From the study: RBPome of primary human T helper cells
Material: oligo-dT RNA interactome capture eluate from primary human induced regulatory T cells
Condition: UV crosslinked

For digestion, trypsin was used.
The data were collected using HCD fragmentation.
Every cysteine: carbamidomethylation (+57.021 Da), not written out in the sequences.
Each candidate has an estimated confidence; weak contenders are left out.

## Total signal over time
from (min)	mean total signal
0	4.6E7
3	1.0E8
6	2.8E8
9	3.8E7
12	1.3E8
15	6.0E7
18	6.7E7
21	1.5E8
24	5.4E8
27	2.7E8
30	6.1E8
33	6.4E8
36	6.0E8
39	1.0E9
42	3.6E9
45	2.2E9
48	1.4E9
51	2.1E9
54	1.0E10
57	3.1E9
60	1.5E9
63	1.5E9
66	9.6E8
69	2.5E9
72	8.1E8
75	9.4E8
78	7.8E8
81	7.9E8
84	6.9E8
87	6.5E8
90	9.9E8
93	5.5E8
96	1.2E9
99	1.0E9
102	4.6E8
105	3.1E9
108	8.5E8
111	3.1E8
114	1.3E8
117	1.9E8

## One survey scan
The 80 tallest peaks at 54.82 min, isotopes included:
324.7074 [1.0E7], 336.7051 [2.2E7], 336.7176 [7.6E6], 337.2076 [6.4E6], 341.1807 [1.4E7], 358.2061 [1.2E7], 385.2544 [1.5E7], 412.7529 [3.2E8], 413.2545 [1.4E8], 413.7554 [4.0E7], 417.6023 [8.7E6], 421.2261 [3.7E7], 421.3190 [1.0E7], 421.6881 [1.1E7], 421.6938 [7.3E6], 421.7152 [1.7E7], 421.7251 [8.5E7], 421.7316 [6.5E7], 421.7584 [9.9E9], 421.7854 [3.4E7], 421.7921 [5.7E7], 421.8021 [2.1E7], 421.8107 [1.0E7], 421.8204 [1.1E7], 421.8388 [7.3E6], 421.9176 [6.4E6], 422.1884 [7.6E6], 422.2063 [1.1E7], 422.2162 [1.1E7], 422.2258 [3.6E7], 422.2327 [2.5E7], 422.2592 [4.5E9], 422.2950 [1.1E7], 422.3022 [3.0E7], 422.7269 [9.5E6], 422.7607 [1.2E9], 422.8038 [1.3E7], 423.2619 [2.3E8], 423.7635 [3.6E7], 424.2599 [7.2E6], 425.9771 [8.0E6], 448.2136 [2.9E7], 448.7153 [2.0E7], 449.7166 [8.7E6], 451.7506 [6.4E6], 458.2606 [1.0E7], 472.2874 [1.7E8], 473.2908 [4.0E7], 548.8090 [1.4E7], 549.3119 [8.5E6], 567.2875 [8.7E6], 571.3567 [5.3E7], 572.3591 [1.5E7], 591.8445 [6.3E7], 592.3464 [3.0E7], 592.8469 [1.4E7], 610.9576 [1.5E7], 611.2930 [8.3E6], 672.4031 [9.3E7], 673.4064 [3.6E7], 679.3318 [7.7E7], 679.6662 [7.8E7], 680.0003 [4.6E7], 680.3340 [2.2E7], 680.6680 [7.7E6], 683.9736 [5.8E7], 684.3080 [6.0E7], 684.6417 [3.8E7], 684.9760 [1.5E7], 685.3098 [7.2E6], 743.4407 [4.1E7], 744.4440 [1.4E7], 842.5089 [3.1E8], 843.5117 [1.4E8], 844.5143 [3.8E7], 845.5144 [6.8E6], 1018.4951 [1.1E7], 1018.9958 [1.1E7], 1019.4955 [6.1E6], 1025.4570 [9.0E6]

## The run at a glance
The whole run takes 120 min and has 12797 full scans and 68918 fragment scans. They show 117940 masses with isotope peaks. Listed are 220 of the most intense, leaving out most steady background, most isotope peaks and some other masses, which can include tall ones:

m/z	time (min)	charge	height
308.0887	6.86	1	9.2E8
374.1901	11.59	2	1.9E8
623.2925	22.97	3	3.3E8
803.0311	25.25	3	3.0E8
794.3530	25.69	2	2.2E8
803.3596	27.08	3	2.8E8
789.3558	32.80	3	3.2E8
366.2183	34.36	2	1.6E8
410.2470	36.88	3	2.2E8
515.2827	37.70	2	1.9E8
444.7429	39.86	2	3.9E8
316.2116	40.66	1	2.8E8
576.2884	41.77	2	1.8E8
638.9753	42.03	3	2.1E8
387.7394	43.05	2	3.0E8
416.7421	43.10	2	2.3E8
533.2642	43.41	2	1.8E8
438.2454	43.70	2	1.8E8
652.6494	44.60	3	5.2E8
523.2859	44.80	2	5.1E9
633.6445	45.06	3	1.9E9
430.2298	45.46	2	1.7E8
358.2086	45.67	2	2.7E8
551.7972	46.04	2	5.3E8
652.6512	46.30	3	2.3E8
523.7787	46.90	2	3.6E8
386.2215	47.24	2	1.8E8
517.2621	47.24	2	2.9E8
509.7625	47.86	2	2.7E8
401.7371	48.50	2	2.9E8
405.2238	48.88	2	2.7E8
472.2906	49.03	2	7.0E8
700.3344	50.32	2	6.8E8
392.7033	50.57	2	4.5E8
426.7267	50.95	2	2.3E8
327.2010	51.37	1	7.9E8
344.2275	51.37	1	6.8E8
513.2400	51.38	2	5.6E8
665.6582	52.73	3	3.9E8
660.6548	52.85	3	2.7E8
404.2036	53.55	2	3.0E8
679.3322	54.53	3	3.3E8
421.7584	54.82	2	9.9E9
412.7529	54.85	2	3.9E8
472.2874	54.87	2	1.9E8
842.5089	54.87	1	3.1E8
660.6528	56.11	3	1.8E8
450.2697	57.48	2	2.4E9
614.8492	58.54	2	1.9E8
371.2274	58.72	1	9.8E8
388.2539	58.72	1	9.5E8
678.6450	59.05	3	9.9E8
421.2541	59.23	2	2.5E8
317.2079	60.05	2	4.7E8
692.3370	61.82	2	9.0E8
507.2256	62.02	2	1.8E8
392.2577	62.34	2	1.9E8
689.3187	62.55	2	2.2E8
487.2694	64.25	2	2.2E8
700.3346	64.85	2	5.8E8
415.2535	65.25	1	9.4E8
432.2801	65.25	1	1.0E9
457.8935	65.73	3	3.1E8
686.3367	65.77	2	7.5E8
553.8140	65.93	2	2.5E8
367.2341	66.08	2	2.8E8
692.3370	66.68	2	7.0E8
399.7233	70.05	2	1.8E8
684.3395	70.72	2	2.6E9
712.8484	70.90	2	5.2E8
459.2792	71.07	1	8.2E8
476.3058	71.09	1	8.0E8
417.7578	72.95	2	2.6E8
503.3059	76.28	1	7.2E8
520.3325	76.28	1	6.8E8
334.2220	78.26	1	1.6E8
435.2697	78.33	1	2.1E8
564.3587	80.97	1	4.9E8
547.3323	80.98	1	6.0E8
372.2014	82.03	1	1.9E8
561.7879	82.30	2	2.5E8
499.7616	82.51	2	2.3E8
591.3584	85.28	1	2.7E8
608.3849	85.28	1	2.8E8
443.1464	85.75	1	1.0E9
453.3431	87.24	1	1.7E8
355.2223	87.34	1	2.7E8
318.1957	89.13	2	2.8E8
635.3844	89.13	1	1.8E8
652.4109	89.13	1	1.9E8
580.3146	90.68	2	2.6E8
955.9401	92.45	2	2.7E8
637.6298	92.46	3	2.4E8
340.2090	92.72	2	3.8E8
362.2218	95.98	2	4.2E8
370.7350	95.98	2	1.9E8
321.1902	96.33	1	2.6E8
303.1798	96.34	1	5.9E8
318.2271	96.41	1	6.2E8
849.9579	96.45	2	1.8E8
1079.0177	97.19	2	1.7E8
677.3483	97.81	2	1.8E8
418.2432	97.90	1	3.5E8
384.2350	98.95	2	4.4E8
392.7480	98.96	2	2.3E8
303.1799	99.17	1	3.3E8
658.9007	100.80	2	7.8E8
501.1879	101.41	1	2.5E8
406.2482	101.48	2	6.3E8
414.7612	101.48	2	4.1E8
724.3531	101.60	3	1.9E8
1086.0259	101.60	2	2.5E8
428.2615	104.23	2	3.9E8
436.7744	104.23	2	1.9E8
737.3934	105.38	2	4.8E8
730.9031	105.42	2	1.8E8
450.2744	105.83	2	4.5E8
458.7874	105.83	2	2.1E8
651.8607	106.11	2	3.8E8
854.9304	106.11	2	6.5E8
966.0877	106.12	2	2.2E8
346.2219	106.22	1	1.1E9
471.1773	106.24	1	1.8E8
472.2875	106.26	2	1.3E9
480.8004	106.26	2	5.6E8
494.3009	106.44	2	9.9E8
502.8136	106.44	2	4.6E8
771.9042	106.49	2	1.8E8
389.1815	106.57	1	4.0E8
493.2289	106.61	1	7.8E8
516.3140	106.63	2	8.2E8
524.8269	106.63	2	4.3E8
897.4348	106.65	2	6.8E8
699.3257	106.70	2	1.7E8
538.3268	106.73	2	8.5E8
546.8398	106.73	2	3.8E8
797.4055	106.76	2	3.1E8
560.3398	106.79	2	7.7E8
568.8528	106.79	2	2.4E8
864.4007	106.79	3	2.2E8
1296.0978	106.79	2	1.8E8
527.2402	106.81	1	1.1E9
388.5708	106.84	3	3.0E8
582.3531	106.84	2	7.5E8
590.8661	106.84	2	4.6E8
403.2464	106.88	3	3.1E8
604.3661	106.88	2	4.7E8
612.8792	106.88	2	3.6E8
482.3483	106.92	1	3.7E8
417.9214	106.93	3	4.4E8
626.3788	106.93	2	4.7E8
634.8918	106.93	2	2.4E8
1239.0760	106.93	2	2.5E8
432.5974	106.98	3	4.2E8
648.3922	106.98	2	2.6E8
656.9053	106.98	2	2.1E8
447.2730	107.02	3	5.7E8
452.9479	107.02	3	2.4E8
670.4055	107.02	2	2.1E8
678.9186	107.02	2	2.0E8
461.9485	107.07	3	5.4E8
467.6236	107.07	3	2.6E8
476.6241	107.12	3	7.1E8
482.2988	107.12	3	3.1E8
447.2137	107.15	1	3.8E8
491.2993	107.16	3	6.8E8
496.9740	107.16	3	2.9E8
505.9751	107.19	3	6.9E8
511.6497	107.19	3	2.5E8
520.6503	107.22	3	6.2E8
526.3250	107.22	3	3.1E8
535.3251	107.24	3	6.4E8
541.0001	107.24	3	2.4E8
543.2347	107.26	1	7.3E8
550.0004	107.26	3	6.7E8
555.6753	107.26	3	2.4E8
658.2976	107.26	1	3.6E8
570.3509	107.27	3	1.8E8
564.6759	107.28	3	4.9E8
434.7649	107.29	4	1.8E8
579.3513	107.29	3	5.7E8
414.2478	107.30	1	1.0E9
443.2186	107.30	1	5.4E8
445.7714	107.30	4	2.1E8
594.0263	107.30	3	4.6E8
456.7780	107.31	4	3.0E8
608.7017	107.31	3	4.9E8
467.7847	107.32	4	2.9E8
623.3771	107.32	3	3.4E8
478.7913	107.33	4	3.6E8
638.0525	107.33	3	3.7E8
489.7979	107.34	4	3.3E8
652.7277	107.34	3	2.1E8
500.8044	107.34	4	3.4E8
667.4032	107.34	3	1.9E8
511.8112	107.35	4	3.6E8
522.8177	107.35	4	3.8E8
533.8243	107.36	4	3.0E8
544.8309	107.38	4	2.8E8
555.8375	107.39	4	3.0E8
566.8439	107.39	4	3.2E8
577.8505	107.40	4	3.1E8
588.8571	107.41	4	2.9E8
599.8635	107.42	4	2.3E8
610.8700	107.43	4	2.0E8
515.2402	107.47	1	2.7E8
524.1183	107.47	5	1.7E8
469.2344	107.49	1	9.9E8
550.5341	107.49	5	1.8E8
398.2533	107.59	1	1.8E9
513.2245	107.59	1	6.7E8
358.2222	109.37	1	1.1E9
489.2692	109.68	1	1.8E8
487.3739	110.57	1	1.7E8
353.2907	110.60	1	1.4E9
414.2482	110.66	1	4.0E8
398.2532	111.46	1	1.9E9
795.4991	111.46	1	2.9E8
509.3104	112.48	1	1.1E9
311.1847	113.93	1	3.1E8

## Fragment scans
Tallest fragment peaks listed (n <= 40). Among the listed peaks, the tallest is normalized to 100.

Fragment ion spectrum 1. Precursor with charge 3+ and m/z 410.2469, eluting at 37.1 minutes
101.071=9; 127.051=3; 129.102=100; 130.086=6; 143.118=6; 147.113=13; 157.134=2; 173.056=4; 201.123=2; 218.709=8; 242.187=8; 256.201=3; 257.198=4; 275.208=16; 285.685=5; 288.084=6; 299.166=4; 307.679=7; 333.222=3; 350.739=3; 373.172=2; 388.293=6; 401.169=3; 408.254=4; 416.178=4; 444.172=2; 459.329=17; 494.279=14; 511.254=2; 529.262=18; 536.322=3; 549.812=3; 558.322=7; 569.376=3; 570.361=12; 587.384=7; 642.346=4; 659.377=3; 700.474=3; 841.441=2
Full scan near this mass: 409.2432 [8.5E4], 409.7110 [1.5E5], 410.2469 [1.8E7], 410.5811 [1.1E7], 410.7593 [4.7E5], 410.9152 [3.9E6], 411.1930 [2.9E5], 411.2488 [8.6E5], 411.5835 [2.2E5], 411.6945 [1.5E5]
Candidate sequences:
- LKGDDLQAIKK | 99%
Assignments: 147.113 is y1; 275.208 is y2; 388.293 is y3; 459.329 is y4; 587.384 is y5; 700.474 is y6; 350.739 is y6(2+); 408.254 is y7(2+); 494.279 is y9(2+); 558.322 is y10(2+); 242.187 is b2; 529.262 is b5; 642.346 is b6; 841.441 is b8; 129.102 is y1-H2O; 130.086 is y1-NH3; 257.198 is y2-H2O; 570.361 is y5-NH3; 285.685 is y5-NH3(2+); 549.812 is y10-NH3(2+); 511.254 is b5-H2O; 173.056 is int GD; 288.084 is int GDD; 401.169 is int GDDL; 416.178 is int KGDD; 101.071 is imm Q

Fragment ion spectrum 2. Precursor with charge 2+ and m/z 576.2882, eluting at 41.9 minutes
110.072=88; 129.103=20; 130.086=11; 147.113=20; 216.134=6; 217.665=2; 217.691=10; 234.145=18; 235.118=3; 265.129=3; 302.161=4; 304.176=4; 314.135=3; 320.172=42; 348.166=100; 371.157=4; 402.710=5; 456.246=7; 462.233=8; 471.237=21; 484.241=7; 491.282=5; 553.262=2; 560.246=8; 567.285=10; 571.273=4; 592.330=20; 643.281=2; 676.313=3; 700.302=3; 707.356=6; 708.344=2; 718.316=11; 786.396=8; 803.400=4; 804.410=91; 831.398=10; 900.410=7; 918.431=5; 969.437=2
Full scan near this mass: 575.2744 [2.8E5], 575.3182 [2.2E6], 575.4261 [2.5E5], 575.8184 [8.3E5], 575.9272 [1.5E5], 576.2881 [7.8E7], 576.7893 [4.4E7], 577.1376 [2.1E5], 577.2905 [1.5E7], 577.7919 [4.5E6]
Candidate sequences:
- (-17.03)-QVHPDTGISSK | 99%
Assignments: 147.113 is y1; 234.145 is y2; 491.282 is y5; 592.330 is y6; 707.356 is y7; 804.410 is y8; 402.710 is y8(2+); 471.237 is y9(2+); 348.166 is b3; 560.246 is b5; 718.316 is b7; 831.398 is b8; 918.431 is b9; 129.103 is y1-H2O; 130.086 is y1-NH3; 216.134 is y2-H2O; 786.396 is y8-H2O; 462.233 is y9-H2O(2+); 643.281 is b6-H2O; 700.302 is b7-H2O; 320.172 is a3; 803.400 is a8; 567.285 is prec-H2O(2+); 235.118 is int HP; 314.135 is int PDT; 371.157 is int PDTG; 484.241 is int PDTGI; 571.273 is int PDTGIS; 110.072 is imm H

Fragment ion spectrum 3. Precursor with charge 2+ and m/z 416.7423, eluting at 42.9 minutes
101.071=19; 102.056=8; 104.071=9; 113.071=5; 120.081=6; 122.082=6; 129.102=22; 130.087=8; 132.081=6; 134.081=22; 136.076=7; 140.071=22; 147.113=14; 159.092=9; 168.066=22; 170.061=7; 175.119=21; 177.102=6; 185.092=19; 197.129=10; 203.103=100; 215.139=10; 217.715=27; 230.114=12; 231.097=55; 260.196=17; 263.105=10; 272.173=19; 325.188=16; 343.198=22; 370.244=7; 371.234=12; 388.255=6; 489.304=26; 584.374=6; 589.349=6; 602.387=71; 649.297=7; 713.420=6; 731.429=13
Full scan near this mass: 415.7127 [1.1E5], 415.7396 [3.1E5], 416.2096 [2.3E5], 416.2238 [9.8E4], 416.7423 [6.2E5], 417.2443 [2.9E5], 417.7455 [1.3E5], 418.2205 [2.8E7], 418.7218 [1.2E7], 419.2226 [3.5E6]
Candidate sequences:
- TELTQIK | 99%
Assignments: 147.113 is y1; 260.196 is y2; 388.255 is y3; 489.304 is y4; 602.387 is y5; 731.429 is y6; 231.097 is b2; 129.102 is y1-H2O; 130.087 is y1-NH3; 370.244 is y3-H2O; 584.374 is y5-H2O; 713.420 is y6-H2O; 203.103 is a2; 197.129 is int LT-H2O; 215.139 is int LT; 230.114 is int TQ; 325.188 is int LTQ-H2O; 343.198 is int LTQ; 101.071 is imm Q; 102.056 is imm E

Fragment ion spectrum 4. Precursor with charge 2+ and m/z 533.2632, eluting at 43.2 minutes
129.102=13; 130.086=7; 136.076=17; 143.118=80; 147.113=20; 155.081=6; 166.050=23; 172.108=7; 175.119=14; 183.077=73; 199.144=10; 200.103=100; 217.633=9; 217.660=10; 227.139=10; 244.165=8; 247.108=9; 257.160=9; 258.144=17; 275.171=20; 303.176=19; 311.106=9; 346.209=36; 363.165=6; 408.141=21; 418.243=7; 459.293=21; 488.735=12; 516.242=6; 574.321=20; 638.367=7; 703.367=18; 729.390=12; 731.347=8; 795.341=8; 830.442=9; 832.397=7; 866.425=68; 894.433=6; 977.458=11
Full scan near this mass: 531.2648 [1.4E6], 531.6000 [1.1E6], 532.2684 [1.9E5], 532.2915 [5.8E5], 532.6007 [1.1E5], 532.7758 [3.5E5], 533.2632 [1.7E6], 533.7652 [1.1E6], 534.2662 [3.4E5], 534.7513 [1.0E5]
Candidate sequences:
- AQYEDIAQK | 99%
Assignments: 147.113 is y1; 275.171 is y2; 346.209 is y3; 459.293 is y4; 574.321 is y5; 703.367 is y6; 866.425 is y7; 200.103 is b2; 363.165 is b3; 129.102 is y1-H2O; 130.086 is y1-NH3; 257.160 is y2-H2O; 258.144 is y2-NH3; 977.458 is y8-NH3; 183.077 is b2-NH3; 172.108 is a2; 408.141 is int YED; 136.076 is imm Y

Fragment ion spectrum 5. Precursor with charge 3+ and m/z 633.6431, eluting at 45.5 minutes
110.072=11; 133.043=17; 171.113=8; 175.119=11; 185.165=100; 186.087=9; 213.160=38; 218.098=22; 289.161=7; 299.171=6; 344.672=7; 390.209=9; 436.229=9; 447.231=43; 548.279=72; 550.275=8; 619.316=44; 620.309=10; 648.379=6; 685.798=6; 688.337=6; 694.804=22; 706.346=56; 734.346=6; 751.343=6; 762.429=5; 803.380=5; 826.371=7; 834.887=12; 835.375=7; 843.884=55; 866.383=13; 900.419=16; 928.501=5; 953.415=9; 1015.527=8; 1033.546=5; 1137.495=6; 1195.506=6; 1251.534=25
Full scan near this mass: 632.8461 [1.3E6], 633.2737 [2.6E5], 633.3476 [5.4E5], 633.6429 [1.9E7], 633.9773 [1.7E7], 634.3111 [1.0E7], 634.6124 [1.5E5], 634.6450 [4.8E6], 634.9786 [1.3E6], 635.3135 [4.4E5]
Candidate sequences:
- VLGQLHGGPSSCSATGTNR | 99%
Assignments: 175.119 is y1; 289.161 is y2; 390.209 is y3; 447.231 is y4; 548.279 is y5; 619.316 is y6; 706.346 is y7; 866.383 is y8; 953.415 is y9; 1137.495 is y11; 1251.534 is y13; 694.804 is y14(2+); 751.343 is y15(2+); 843.884 is y17(2+); 900.419 is y18(2+); 213.160 is b2; 648.379 is b6; 762.429 is b8; 1033.546 is b11; 688.337 is y7-H2O; 344.672 is y7-H2O(2+); 685.798 is y14-H2O(2+); 834.887 is y17-H2O(2+); 835.375 is y17-NH3(2+); 928.501 is b10-H2O; 1015.527 is b11-H2O; 185.165 is a2; 171.113 is int LG; 186.087 is int GQ; 299.171 is int LGQ; 436.229 is int GQLH; 110.072 is imm H; 133.043 is imm C(cam)

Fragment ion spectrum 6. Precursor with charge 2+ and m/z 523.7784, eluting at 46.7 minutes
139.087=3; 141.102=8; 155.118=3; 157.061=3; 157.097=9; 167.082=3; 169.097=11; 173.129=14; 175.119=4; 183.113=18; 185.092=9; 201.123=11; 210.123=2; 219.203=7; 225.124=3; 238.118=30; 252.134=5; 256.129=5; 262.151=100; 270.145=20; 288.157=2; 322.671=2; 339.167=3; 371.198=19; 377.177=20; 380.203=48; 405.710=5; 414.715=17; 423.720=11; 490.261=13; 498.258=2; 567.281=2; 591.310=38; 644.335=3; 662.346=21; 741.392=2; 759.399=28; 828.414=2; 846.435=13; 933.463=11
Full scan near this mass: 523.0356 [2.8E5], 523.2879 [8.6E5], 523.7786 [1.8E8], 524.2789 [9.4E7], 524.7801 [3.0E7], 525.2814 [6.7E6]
Candidate sequences:
- LSSPATLN(+0.98)SR | 99%
Assignments: 175.119 is y1; 262.151 is y2; 377.177 is y3; 490.261 is y4; 591.310 is y5; 662.346 is y6; 759.399 is y7; 380.203 is y7(2+); 846.435 is y8; 423.720 is y8(2+); 933.463 is y9; 201.123 is b2; 288.157 is b3; 644.335 is y6-H2O; 322.671 is y6-H2O(2+); 741.392 is y7-H2O; 371.198 is y7-H2O(2+); 828.414 is y8-H2O; 414.715 is y8-H2O(2+); 183.113 is b2-H2O; 270.145 is b3-H2O; 173.129 is a2; 141.102 is int PA-CO; 157.097 is int SP-CO; 167.082 is int SP-H2O; 169.097 is int PA; 185.092 is int SP; 238.118 is int SPA-H2O; 256.129 is int SPA; 498.258 is int PATLN(+0.98)

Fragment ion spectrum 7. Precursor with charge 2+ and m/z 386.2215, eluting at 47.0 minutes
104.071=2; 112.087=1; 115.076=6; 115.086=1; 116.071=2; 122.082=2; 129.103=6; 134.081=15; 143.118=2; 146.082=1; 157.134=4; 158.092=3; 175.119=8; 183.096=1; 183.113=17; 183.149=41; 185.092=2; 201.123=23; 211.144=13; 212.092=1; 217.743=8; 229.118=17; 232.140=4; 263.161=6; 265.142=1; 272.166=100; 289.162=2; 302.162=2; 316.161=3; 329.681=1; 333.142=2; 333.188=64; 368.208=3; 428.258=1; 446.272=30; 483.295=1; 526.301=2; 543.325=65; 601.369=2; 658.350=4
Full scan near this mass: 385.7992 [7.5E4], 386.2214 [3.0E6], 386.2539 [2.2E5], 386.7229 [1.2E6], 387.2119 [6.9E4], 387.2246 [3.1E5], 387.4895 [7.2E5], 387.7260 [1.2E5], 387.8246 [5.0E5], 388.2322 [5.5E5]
Candidate sequences:
- LDPITGR | 99%
Assignments: 175.119 is y1; 232.140 is y2; 333.188 is y3; 446.272 is y4; 543.325 is y5; 272.166 is y5(2+); 658.350 is y6; 329.681 is y6(2+); 229.118 is b2; 158.092 is y1-NH3; 316.161 is y3-NH3; 428.258 is y4-H2O; 526.301 is y5-NH3; 263.161 is y5-H2O(2+); 201.123 is a2; 183.149 is int PI-CO; 211.144 is int PI; 112.087 is imm R-NH3

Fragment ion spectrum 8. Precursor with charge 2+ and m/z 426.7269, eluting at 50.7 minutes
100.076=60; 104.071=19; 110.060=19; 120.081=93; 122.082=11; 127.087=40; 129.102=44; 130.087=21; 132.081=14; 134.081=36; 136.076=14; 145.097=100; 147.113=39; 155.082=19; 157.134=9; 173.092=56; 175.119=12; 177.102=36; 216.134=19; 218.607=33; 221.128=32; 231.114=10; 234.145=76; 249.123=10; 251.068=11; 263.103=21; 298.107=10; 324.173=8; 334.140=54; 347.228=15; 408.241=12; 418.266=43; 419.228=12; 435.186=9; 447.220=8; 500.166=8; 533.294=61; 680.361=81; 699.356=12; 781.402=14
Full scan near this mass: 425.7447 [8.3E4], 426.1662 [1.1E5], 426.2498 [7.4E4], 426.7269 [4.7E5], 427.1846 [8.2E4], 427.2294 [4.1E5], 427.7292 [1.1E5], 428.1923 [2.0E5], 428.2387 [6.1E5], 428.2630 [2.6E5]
Candidate sequences:
- ATFDAISK | 99%
Assignments: 147.113 is y1; 234.145 is y2; 347.228 is y3; 418.266 is y4; 533.294 is y5; 680.361 is y6; 781.402 is y7; 173.092 is b2; 435.186 is b4; 129.102 is y1-H2O; 130.087 is y1-NH3; 216.134 is y2-H2O; 155.082 is b2-H2O; 145.097 is a2; 221.128 is int TF-CO; 231.114 is int TF-H2O; 249.123 is int TF; 263.103 is int FD; 334.140 is int FDA; 120.081 is imm F

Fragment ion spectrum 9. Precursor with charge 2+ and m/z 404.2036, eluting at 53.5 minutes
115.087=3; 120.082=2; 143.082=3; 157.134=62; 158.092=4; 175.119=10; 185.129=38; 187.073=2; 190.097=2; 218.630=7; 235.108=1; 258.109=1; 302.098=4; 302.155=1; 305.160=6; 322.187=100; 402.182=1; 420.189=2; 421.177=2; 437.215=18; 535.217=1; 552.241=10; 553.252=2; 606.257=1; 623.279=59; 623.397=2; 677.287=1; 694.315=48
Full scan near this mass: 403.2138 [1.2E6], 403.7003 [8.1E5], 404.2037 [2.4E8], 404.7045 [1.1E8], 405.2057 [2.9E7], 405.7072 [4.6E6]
Candidate sequences:
- LAADDFR | 99%
Assignments: 175.119 is y1; 322.187 is y2; 437.215 is y3; 552.241 is y4; 623.279 is y5; 694.315 is y6; 185.129 is b2; 158.092 is y1-NH3; 305.160 is y2-NH3; 420.189 is y3-NH3; 535.217 is y4-NH3; 606.257 is y5-NH3; 677.287 is y6-NH3; 157.134 is a2; 115.087 is int AA-CO; 143.082 is int AA; 187.073 is int AD; 258.109 is int AAD; 302.098 is int ADD; 120.082 is imm F

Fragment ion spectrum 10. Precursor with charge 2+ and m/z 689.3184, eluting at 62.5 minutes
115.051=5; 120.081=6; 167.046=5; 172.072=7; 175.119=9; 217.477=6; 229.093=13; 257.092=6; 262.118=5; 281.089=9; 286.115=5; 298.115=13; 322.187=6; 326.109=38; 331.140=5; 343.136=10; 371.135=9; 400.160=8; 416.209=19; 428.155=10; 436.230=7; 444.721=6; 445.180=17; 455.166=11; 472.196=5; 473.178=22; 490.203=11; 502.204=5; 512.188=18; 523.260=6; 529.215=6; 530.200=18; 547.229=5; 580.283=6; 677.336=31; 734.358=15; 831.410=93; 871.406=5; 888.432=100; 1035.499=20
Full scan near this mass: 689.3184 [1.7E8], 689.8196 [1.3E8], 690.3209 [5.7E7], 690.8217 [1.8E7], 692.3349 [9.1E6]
Candidate sequences:
- GGGGNFGPGPGSNFR | 99%
Assignments: 175.119 is y1; 322.187 is y2; 436.230 is y3; 523.260 is y4; 580.283 is y5; 677.336 is y6; 734.358 is y7; 831.410 is y8; 416.209 is y8(2+); 888.432 is y9; 444.721 is y9(2+); 1035.499 is y10; 115.051 is b2; 172.072 is b3; 229.093 is b4; 343.136 is b5; 490.203 is b6; 547.229 is b7; 871.406 is y9-NH3; 326.109 is b5-NH3; 472.196 is b6-H2O; 473.178 is b6-NH3; 529.215 is b7-H2O; 530.200 is b7-NH3; 262.118 is int NF; 286.115 is int GGGN; 120.081 is imm F

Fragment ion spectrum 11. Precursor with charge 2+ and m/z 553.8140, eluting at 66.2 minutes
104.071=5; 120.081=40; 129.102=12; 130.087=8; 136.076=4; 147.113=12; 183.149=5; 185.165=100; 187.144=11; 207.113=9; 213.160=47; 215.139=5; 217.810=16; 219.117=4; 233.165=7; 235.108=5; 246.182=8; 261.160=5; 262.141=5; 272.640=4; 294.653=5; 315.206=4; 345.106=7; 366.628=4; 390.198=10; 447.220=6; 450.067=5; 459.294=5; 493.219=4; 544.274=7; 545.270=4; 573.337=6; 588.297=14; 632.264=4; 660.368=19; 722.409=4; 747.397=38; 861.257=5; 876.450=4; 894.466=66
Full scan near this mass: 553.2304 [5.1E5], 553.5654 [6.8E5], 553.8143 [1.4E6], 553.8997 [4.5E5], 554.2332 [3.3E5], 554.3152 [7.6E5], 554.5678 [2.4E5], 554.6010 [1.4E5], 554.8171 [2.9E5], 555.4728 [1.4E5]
Candidate sequences:
- VLFSSNGGVVK | 99%
Assignments: 147.113 is y1; 246.182 is y2; 459.294 is y5; 573.337 is y6; 660.368 is y7; 747.397 is y8; 894.466 is y9; 213.160 is b2; 129.102 is y1-H2O; 130.087 is y1-NH3; 876.450 is y9-H2O; 185.165 is a2; 207.113 is int FS-CO; 233.165 is int LF-CO; 235.108 is int FS; 261.160 is int LF; 120.081 is imm F

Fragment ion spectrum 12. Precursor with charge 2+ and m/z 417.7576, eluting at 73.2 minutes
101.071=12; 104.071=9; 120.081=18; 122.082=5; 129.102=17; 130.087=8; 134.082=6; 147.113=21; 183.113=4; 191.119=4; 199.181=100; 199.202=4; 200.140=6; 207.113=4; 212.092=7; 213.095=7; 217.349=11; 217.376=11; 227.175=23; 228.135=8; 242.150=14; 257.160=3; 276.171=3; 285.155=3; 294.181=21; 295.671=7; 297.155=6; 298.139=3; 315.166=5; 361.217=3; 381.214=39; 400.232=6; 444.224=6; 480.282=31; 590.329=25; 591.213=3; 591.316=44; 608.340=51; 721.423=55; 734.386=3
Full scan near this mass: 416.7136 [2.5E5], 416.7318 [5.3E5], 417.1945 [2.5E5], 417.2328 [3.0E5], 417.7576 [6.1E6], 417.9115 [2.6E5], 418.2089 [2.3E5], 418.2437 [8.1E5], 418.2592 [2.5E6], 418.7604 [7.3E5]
Candidate sequences:
- ILQVSFK | 99%
Assignments: 147.113 is y1; 294.181 is y2; 381.214 is y3; 480.282 is y4; 608.340 is y5; 721.423 is y6; 361.217 is y6(2+); 227.175 is b2; 129.102 is y1-H2O; 130.087 is y1-NH3; 276.171 is y2-H2O; 590.329 is y5-H2O; 591.316 is y5-NH3; 295.671 is y5-H2O(2+); 199.181 is a2; 200.140 is int QV-CO; 228.135 is int QV; 242.150 is int LQ; 297.155 is int QVS-H2O; 315.166 is int QVS; 101.071 is imm Q; 120.081 is imm F

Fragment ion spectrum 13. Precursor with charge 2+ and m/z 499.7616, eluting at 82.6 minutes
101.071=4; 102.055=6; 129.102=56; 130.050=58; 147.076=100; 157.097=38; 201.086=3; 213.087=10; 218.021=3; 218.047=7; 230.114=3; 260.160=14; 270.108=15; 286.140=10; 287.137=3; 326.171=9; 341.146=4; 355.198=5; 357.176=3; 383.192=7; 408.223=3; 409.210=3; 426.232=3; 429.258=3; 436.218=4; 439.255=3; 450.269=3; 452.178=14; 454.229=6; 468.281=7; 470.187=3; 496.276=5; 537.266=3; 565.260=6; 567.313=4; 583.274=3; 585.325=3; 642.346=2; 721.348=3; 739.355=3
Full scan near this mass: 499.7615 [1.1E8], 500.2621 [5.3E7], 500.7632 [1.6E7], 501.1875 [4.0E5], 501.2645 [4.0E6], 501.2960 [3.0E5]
Candidate sequences:
- GVEAGPDLLQ | 99%
Assignments: 147.076 is y1; 260.160 is y2; 585.325 is y5; 642.346 is y6; 157.097 is b2; 286.140 is b3; 357.176 is b4; 130.050 is y1-NH3; 567.313 is y5-H2O; 721.348 is b8-H2O; 129.102 is a2; 201.086 is int EA; 213.087 is int PD; 270.108 is int GPD; 326.171 is int PDL; 341.146 is int AGPD; 383.192 is int GPDL; 439.255 is int PDLL; 101.071 is imm Q; 102.055 is imm E

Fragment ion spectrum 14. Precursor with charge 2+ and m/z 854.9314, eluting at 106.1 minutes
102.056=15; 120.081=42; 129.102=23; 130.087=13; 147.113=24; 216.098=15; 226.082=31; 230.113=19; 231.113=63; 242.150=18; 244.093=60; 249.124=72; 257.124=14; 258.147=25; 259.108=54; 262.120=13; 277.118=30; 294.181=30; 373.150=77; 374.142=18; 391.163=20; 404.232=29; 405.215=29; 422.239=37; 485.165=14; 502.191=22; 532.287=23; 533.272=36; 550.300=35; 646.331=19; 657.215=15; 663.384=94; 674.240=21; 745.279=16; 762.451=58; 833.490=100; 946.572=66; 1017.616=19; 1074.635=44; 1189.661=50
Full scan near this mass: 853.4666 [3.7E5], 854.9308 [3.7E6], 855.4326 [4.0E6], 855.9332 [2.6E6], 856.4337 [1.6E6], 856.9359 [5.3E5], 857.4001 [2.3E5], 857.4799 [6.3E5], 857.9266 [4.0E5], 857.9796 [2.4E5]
Candidate sequences:
- EFNEDGALAVLQQFK | 99%
Assignments: 147.113 is y1; 294.181 is y2; 422.239 is y3; 550.300 is y4; 663.384 is y5; 762.451 is y6; 833.490 is y7; 946.572 is y8; 1017.616 is y9; 1074.635 is y10; 1189.661 is y11; 277.118 is b2; 391.163 is b3; 129.102 is y1-H2O; 130.087 is y1-NH3; 404.232 is y3-H2O; 405.215 is y3-NH3; 532.287 is y4-H2O; 533.272 is y4-NH3; 259.108 is b2-H2O; 373.150 is b3-H2O; 502.191 is b4-H2O; 674.240 is b6-H2O; 745.279 is b7-H2O; 102.056 is a1; 249.124 is a2; 216.098 is int NE-CO; 226.082 is int NE-H2O; 242.150 is int LQ; 244.093 is int NE; 257.124 is int QQ; 262.120 is int FN; 120.081 is imm F

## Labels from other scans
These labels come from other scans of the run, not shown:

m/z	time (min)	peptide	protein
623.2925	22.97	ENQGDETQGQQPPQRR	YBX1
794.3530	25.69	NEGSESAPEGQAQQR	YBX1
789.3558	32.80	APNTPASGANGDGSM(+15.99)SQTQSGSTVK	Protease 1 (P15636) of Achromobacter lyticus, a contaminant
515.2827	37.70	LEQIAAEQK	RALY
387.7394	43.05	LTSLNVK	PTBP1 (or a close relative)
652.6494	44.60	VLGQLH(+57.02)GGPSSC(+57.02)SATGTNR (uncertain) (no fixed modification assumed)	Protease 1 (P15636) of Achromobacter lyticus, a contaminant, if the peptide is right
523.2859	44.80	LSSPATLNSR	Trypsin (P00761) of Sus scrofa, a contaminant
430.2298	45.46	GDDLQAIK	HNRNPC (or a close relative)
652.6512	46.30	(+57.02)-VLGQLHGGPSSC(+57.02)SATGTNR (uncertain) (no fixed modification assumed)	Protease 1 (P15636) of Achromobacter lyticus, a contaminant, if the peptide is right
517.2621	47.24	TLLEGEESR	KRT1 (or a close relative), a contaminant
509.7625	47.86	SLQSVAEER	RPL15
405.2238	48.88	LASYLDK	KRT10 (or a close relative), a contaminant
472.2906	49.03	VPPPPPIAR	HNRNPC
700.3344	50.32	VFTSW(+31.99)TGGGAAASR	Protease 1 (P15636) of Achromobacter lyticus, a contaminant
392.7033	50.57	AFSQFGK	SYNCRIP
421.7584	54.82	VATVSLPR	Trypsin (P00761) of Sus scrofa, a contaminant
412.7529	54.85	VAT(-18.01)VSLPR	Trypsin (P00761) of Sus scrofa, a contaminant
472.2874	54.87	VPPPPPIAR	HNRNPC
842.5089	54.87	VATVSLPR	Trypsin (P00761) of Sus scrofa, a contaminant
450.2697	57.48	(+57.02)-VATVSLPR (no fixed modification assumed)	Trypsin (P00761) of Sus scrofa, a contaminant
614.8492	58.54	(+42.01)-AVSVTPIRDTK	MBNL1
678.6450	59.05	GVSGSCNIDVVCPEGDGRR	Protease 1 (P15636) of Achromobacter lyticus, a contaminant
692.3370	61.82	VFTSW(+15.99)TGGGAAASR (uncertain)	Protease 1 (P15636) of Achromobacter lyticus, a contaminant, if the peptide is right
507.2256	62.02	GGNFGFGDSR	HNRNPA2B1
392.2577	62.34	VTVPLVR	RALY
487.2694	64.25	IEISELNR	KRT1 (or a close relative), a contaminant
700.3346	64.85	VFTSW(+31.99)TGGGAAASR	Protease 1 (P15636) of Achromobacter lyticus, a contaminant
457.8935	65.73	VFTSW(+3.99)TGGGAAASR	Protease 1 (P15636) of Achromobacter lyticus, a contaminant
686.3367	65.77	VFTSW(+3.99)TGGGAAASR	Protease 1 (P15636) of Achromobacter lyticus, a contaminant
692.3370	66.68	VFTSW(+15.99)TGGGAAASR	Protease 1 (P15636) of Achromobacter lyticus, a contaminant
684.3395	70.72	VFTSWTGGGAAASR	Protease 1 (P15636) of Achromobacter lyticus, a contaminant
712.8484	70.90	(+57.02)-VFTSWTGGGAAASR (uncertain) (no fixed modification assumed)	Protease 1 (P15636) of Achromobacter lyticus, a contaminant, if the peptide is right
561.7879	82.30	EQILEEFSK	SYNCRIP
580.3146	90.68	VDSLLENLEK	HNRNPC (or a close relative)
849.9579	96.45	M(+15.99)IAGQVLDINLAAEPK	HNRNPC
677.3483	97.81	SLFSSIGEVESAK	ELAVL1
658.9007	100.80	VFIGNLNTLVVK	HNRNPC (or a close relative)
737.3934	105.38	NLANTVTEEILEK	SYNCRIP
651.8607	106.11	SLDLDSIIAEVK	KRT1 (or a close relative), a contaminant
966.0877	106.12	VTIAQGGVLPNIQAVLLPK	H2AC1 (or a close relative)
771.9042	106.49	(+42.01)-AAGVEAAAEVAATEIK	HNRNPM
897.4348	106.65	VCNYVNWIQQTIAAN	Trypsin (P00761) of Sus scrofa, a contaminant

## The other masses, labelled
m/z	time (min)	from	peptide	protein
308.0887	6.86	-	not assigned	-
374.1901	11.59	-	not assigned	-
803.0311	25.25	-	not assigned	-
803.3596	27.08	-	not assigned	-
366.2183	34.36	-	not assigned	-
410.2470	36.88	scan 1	LKGDDLQAIKK	HNRNPC
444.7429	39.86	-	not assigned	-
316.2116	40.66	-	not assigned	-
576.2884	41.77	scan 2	(-17.03)-QVHPDTGISSK	H2BC26 (or a close relative)
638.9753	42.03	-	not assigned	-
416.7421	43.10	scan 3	TELTQIK	RALY
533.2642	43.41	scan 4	AQYEDIAQK	KRT1 (or a close relative), a contaminant
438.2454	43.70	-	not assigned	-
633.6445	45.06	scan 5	VLGQLHGGPSSCSATGTNR	Protease 1 (P15636) of Achromobacter lyticus, a contaminant
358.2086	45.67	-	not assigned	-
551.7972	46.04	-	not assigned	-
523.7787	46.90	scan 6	LSSPATLN(+0.98)SR	Trypsin (P00761) of Sus scrofa, a contaminant
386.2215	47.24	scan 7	LDPITGR	HNRNPD
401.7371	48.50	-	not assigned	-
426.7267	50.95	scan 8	ATFDAISK	RPS2
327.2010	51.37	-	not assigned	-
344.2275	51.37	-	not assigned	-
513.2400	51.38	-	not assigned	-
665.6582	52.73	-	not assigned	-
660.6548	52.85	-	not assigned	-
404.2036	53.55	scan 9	LAADDFR	KRT10 (or a close relative), a contaminant
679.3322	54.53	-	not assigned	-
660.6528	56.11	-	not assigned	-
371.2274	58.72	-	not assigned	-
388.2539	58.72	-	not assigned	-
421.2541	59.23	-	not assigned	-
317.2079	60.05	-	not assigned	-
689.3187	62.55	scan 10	GGGGNFGPGPGSNFR	HNRNPA2B1
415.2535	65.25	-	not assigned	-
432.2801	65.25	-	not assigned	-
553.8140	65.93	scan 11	VLFSSNGGVVK	PTBP1
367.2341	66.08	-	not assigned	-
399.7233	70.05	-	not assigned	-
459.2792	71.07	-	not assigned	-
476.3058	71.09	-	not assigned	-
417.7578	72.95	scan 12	ILQVSFK	ELAVL1
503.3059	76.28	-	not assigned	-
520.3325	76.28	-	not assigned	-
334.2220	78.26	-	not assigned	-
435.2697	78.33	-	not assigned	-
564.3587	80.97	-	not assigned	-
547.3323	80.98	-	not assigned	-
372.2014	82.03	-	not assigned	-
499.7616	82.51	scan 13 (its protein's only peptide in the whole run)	GVEAGPDLLQ	SYNCRIP (or a close relative) (rests on one peptide)
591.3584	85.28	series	probably a PEG-type polymer or detergent, in a series 44.026 Da apart in neutral mass	-
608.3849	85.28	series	probably a PEG-type polymer or detergent, in a series 44.026 Da apart in neutral mass	-
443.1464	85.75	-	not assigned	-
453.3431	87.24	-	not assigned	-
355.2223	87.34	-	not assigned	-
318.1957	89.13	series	probably a PEG-type polymer or detergent, in a series 44.026 Da apart in neutral mass	-
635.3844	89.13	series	probably a PEG-type polymer or detergent, in a series 44.026 Da apart in neutral mass	-
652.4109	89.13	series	probably a PEG-type polymer or detergent, in a series 44.026 Da apart in neutral mass	-
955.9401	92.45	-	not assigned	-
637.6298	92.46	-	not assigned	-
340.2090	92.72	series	probably a PEG-type polymer or detergent, in a series 44.026 Da apart in neutral mass	-
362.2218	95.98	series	probably a PEG-type polymer or detergent, in a series 44.026 Da apart in neutral mass	-
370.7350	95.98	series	probably a PEG-type polymer or detergent, in a series 44.026 Da apart in neutral mass	-
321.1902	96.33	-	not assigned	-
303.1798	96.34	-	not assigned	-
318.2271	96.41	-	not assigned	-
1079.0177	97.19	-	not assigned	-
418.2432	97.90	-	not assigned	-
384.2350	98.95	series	probably a PEG-type polymer or detergent, in a series 44.026 Da apart in neutral mass	-
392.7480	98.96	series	probably a PEG-type polymer or detergent, in a series 44.026 Da apart in neutral mass	-
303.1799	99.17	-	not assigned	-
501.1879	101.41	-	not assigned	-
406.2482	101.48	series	probably a PEG-type polymer or detergent, in a series 44.026 Da apart in neutral mass	-
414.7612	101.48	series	probably a PEG-type polymer or detergent, in a series 44.026 Da apart in neutral mass	-
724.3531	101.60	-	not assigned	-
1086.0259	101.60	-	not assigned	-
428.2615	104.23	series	probably a PEG-type polymer or detergent, in a series 44.026 Da apart in neutral mass	-
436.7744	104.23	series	probably a PEG-type polymer or detergent, in a series 44.026 Da apart in neutral mass	-
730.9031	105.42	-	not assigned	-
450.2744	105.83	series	probably a PEG-type polymer or detergent, in a series 44.026 Da apart in neutral mass	-
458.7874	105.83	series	probably a PEG-type polymer or detergent, in a series 44.026 Da apart in neutral mass	-
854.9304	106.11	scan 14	EFNEDGALAVLQQFK	SYNCRIP
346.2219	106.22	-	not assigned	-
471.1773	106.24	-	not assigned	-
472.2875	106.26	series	probably a PEG-type polymer or detergent, in a series 44.026 Da apart in neutral mass	-
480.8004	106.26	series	probably a PEG-type polymer or detergent, in a series 44.026 Da apart in neutral mass	-
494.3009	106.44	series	probably a PEG-type polymer or detergent, in a series 44.026 Da apart in neutral mass	-
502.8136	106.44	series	probably a PEG-type polymer or detergent, in a series 44.026 Da apart in neutral mass	-
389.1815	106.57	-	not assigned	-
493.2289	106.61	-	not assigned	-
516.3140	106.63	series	probably a PEG-type polymer or detergent, in a series 44.026 Da apart in neutral mass	-
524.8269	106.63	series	probably a PEG-type polymer or detergent, in a series 44.026 Da apart in neutral mass	-
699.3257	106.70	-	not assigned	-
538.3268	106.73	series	probably a PEG-type polymer or detergent, in a series 44.026 Da apart in neutral mass	-
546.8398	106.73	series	probably a PEG-type polymer or detergent, in a series 44.026 Da apart in neutral mass	-
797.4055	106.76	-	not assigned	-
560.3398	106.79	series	probably a PEG-type polymer or detergent, in a series 44.026 Da apart in neutral mass	-
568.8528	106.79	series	probably a PEG-type polymer or detergent, in a series 44.026 Da apart in neutral mass	-
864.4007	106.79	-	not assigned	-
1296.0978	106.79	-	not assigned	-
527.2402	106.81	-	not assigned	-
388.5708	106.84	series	probably a PEG-type polymer or detergent, in a series 44.026 Da apart in neutral mass	-
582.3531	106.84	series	probably a PEG-type polymer or detergent, in a series 44.026 Da apart in neutral mass	-
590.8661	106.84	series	probably a PEG-type polymer or detergent, in a series 44.026 Da apart in neutral mass	-
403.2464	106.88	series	probably a PEG-type polymer or detergent, in a series 44.026 Da apart in neutral mass	-
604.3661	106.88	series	probably a PEG-type polymer or detergent, in a series 44.026 Da apart in neutral mass	-
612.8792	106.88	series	probably a PEG-type polymer or detergent, in a series 44.026 Da apart in neutral mass	-
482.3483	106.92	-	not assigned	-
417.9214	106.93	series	probably a PEG-type polymer or detergent, in a series 44.026 Da apart in neutral mass	-
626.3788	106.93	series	probably a PEG-type polymer or detergent, in a series 44.026 Da apart in neutral mass	-
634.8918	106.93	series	probably a PEG-type polymer or detergent, in a series 44.026 Da apart in neutral mass	-
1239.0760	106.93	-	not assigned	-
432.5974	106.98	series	probably a PEG-type polymer or detergent, in a series 44.026 Da apart in neutral mass	-
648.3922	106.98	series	probably a PEG-type polymer or detergent, in a series 44.026 Da apart in neutral mass	-
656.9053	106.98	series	probably a PEG-type polymer or detergent, in a series 44.026 Da apart in neutral mass	-
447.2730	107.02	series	probably a PEG-type polymer or detergent, in a series 44.026 Da apart in neutral mass	-
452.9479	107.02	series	probably a PEG-type polymer or detergent, in a series 44.026 Da apart in neutral mass	-
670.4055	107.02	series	probably a PEG-type polymer or detergent, in a series 44.026 Da apart in neutral mass	-
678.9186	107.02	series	probably a PEG-type polymer or detergent, in a series 44.026 Da apart in neutral mass	-
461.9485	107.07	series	probably a PEG-type polymer or detergent, in a series 44.026 Da apart in neutral mass	-
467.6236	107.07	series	probably a PEG-type polymer or detergent, in a series 44.026 Da apart in neutral mass	-
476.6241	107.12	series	probably a PEG-type polymer or detergent, in a series 44.026 Da apart in neutral mass	-
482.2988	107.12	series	probably a PEG-type polymer or detergent, in a series 44.026 Da apart in neutral mass	-
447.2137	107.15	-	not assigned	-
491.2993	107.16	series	probably a PEG-type polymer or detergent, in a series 44.026 Da apart in neutral mass	-
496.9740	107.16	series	probably a PEG-type polymer or detergent, in a series 44.026 Da apart in neutral mass	-
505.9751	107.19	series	probably a PEG-type polymer or detergent, in a series 44.026 Da apart in neutral mass	-
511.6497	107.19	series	probably a PEG-type polymer or detergent, in a series 44.026 Da apart in neutral mass	-
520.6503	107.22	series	probably a PEG-type polymer or detergent, in a series 44.026 Da apart in neutral mass	-
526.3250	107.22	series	probably a PEG-type polymer or detergent, in a series 44.026 Da apart in neutral mass	-
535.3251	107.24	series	probably a PEG-type polymer or detergent, in a series 44.026 Da apart in neutral mass	-
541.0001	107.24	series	probably a PEG-type polymer or detergent, in a series 44.026 Da apart in neutral mass	-
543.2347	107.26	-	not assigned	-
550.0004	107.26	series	probably a PEG-type polymer or detergent, in a series 44.026 Da apart in neutral mass	-
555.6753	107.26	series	probably a PEG-type polymer or detergent, in a series 44.026 Da apart in neutral mass	-
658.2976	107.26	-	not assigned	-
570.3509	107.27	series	probably a PEG-type polymer or detergent, in a series 44.026 Da apart in neutral mass	-
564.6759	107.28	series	probably a PEG-type polymer or detergent, in a series 44.026 Da apart in neutral mass	-
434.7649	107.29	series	probably a PEG-type polymer or detergent, in a series 44.026 Da apart in neutral mass	-
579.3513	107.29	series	probably a PEG-type polymer or detergent, in a series 44.026 Da apart in neutral mass	-
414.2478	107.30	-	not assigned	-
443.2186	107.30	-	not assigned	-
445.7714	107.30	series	probably a PEG-type polymer or detergent, in a series 44.026 Da apart in neutral mass	-
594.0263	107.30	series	probably a PEG-type polymer or detergent, in a series 44.026 Da apart in neutral mass	-
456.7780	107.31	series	probably a PEG-type polymer or detergent, in a series 44.026 Da apart in neutral mass	-
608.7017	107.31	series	probably a PEG-type polymer or detergent, in a series 44.026 Da apart in neutral mass	-
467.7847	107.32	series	probably a PEG-type polymer or detergent, in a series 44.026 Da apart in neutral mass	-
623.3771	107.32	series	probably a PEG-type polymer or detergent, in a series 44.026 Da apart in neutral mass	-
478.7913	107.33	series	probably a PEG-type polymer or detergent, in a series 44.026 Da apart in neutral mass	-
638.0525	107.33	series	probably a PEG-type polymer or detergent, in a series 44.026 Da apart in neutral mass	-
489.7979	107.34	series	probably a PEG-type polymer or detergent, in a series 44.026 Da apart in neutral mass	-
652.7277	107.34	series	probably a PEG-type polymer or detergent, in a series 44.026 Da apart in neutral mass	-
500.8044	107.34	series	probably a PEG-type polymer or detergent, in a series 44.026 Da apart in neutral mass	-
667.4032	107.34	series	probably a PEG-type polymer or detergent, in a series 44.026 Da apart in neutral mass	-
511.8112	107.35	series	probably a PEG-type polymer or detergent, in a series 44.026 Da apart in neutral mass	-
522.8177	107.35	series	probably a PEG-type polymer or detergent, in a series 44.026 Da apart in neutral mass	-
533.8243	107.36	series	probably a PEG-type polymer or detergent, in a series 44.026 Da apart in neutral mass	-
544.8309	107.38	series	probably a PEG-type polymer or detergent, in a series 44.026 Da apart in neutral mass	-
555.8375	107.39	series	probably a PEG-type polymer or detergent, in a series 44.026 Da apart in neutral mass	-
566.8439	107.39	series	probably a PEG-type polymer or detergent, in a series 44.026 Da apart in neutral mass	-
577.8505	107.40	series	probably a PEG-type polymer or detergent, in a series 44.026 Da apart in neutral mass	-
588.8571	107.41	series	probably a PEG-type polymer or detergent, in a series 44.026 Da apart in neutral mass	-
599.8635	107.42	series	probably a PEG-type polymer or detergent, in a series 44.026 Da apart in neutral mass	-
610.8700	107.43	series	probably a PEG-type polymer or detergent, in a series 44.026 Da apart in neutral mass	-
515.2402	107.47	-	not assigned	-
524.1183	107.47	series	probably a PEG-type polymer or detergent, in a series 44.026 Da apart in neutral mass	-
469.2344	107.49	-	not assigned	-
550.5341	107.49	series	probably a PEG-type polymer or detergent, in a series 44.026 Da apart in neutral mass	-
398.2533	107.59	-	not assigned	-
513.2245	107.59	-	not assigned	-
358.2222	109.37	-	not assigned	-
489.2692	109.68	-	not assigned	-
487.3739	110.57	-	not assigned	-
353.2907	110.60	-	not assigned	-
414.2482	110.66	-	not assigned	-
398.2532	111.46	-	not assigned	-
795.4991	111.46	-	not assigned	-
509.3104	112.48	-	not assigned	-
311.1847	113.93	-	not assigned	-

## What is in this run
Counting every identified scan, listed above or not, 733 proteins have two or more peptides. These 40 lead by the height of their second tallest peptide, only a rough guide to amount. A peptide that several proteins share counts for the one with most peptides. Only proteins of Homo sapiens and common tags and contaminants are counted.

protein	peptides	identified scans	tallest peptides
Trypsin (P00761, Sus scrofa), a common contaminant	21	147	9.9E9 5.1E9 6.8E8
Protease 1 (P15636, Achromobacter lyticus), a common contaminant	48	549	2.6E9 2.3E9 1.9E9
Heterogeneous nuclear ribonucleoproteins C1/C2 (HNRNPC, P07910)	31	191	7.8E8 7.0E8 5.3E8
Heterogeneous nuclear ribonucleoprotein Q (SYNCRIP, O60506)	33	152	6.5E8 5.1E8 4.8E8
Histone H2B type 3-B (H2BC26, Q8N257) (or a close relative)	8	28	4.0E8 3.4E8 1.8E8
Keratin, type II cytoskeletal 1 (KRT1, P04264), a common contaminant	41	110	3.8E8 2.9E8 2.2E8
ELAV-like protein 1 (ELAVL1, Q15717)	21	92	6.3E8 2.7E8 2.6E8
Keratin, type I cytoskeletal 10 (KRT10, P13645), a common contaminant	31	91	3.0E8 2.7E8 1.5E8
Polypyrimidine tract-binding protein 1 (PTBP1, P26599)	21	92	3.0E8 2.5E8 2.2E8
Y-box-binding protein 1 (YBX1, P67809)	28	120	3.3E8 2.2E8 2.1E8
Histone H2A type 1-A (H2AC1, Q96QV6) (or a close relative)	5	12	2.3E8 2.2E8 1.1E7
RNA-binding protein Raly (RALY, Q9UKM9)	17	58	2.3E8 1.9E8 1.9E8
Heterogeneous nuclear ribonucleoproteins A2/B1 (HNRNPA2B1, P22626)	26	104	2.2E8 1.8E8 1.5E8
Heterogeneous nuclear ribonucleoprotein D0 (HNRNPD, Q14103)	19	49	1.8E8 1.4E8 1.3E8
Leucine-rich PPR motif-containing protein, mitochondrial (LRPPRC, P42704)	75	219	1.5E8 1.3E8 1.1E8
Histone H4 (H4C1, P62805)	14	67	1.4E8 1.3E8 1.1E8
Small ribosomal subunit protein uS5 (RPS2, P15880)	15	45	2.3E8 1.3E8 1.0E8
Heterogeneous nuclear ribonucleoprotein L (HNRNPL, P14866)	25	82	1.3E8 1.2E8 4.7E7
Muscleblind-like protein 1 (MBNL1, Q9NR56)	9	21	1.9E8 1.2E8 5.4E7
Heterogeneous nuclear ribonucleoprotein M (HNRNPM, P52272)	51	159	1.8E8 1.1E8 1.1E8
Polyadenylate-binding protein 1 (PABPC1, P11940)	41	138	1.3E8 1.1E8 1.1E8
Nucleolysin TIAR (TIAL1, Q01085)	14	70	2.0E8 1.1E8 3.1E7
Poly(rC)-binding protein 1 (PCBP1, Q15365)	20	64	1.4E8 1.1E8 9.4E7
Splicing factor, proline- and glutamine-rich (SFPQ, P23246)	22	57	1.2E8 1.0E8 1.0E8
Heterogeneous nuclear ribonucleoprotein K (HNRNPK, P61978)	29	121	1.7E8 8.7E7 7.1E7
Constitutive coactivator of PPAR-gamma-like protein 1 (FAM120A, Q9NZB2)	43	168	1.6E8 7.8E7 7.0E7
CUGBP Elav-like family member 2 (CELF2, O95319)	19	66	1.2E8 7.6E7 6.5E7
Nucleolin (NCL, P19338)	26	54	7.7E7 7.3E7 6.6E7
Heterogeneous nuclear ribonucleoprotein R (HNRNPR, O43390)	19	55	1.1E8 6.7E7 5.2E7
Heterogeneous nuclear ribonucleoprotein U (HNRNPU, Q00839)	31	85	1.1E8 6.6E7 5.0E7
Far upstream element-binding protein 3 (FUBP3, Q96I24)	35	126	8.8E7 6.2E7 5.3E7
Heterogeneous nuclear ribonucleoprotein F (HNRNPF, P52597)	19	78	7.6E7 6.1E7 6.0E7
Poly(rC)-binding protein 2 (PCBP2, Q15366)	11	36	7.2E7 6.0E7 4.5E7
Far upstream element-binding protein 2 (KHSRP, Q92945)	37	118	7.0E7 5.9E7 4.9E7
Cold shock domain-containing protein E1 (CSDE1, O75534)	47	99	7.7E7 5.8E7 5.4E7
La-related protein 1 (LARP1, Q6PKG0)	40	92	7.7E7 5.7E7 5.5E7
Heterogeneous nuclear ribonucleoprotein A1 (HNRNPA1, P09651) (or a close relative)	20	47	7.1E7 5.6E7 5.0E7
Serine/arginine-rich splicing factor 2 (SRSF2, Q01130)	5	23	1.1E8 5.3E7 9.2E6
Cytotoxic granule associated RNA binding protein TIA1 (TIA1, P31483)	8	24	8.3E7 5.2E7 3.7E7
Large ribosomal subunit protein eL18 (RPL18, Q07020)	9	32	8.6E7 4.9E7 3.3E7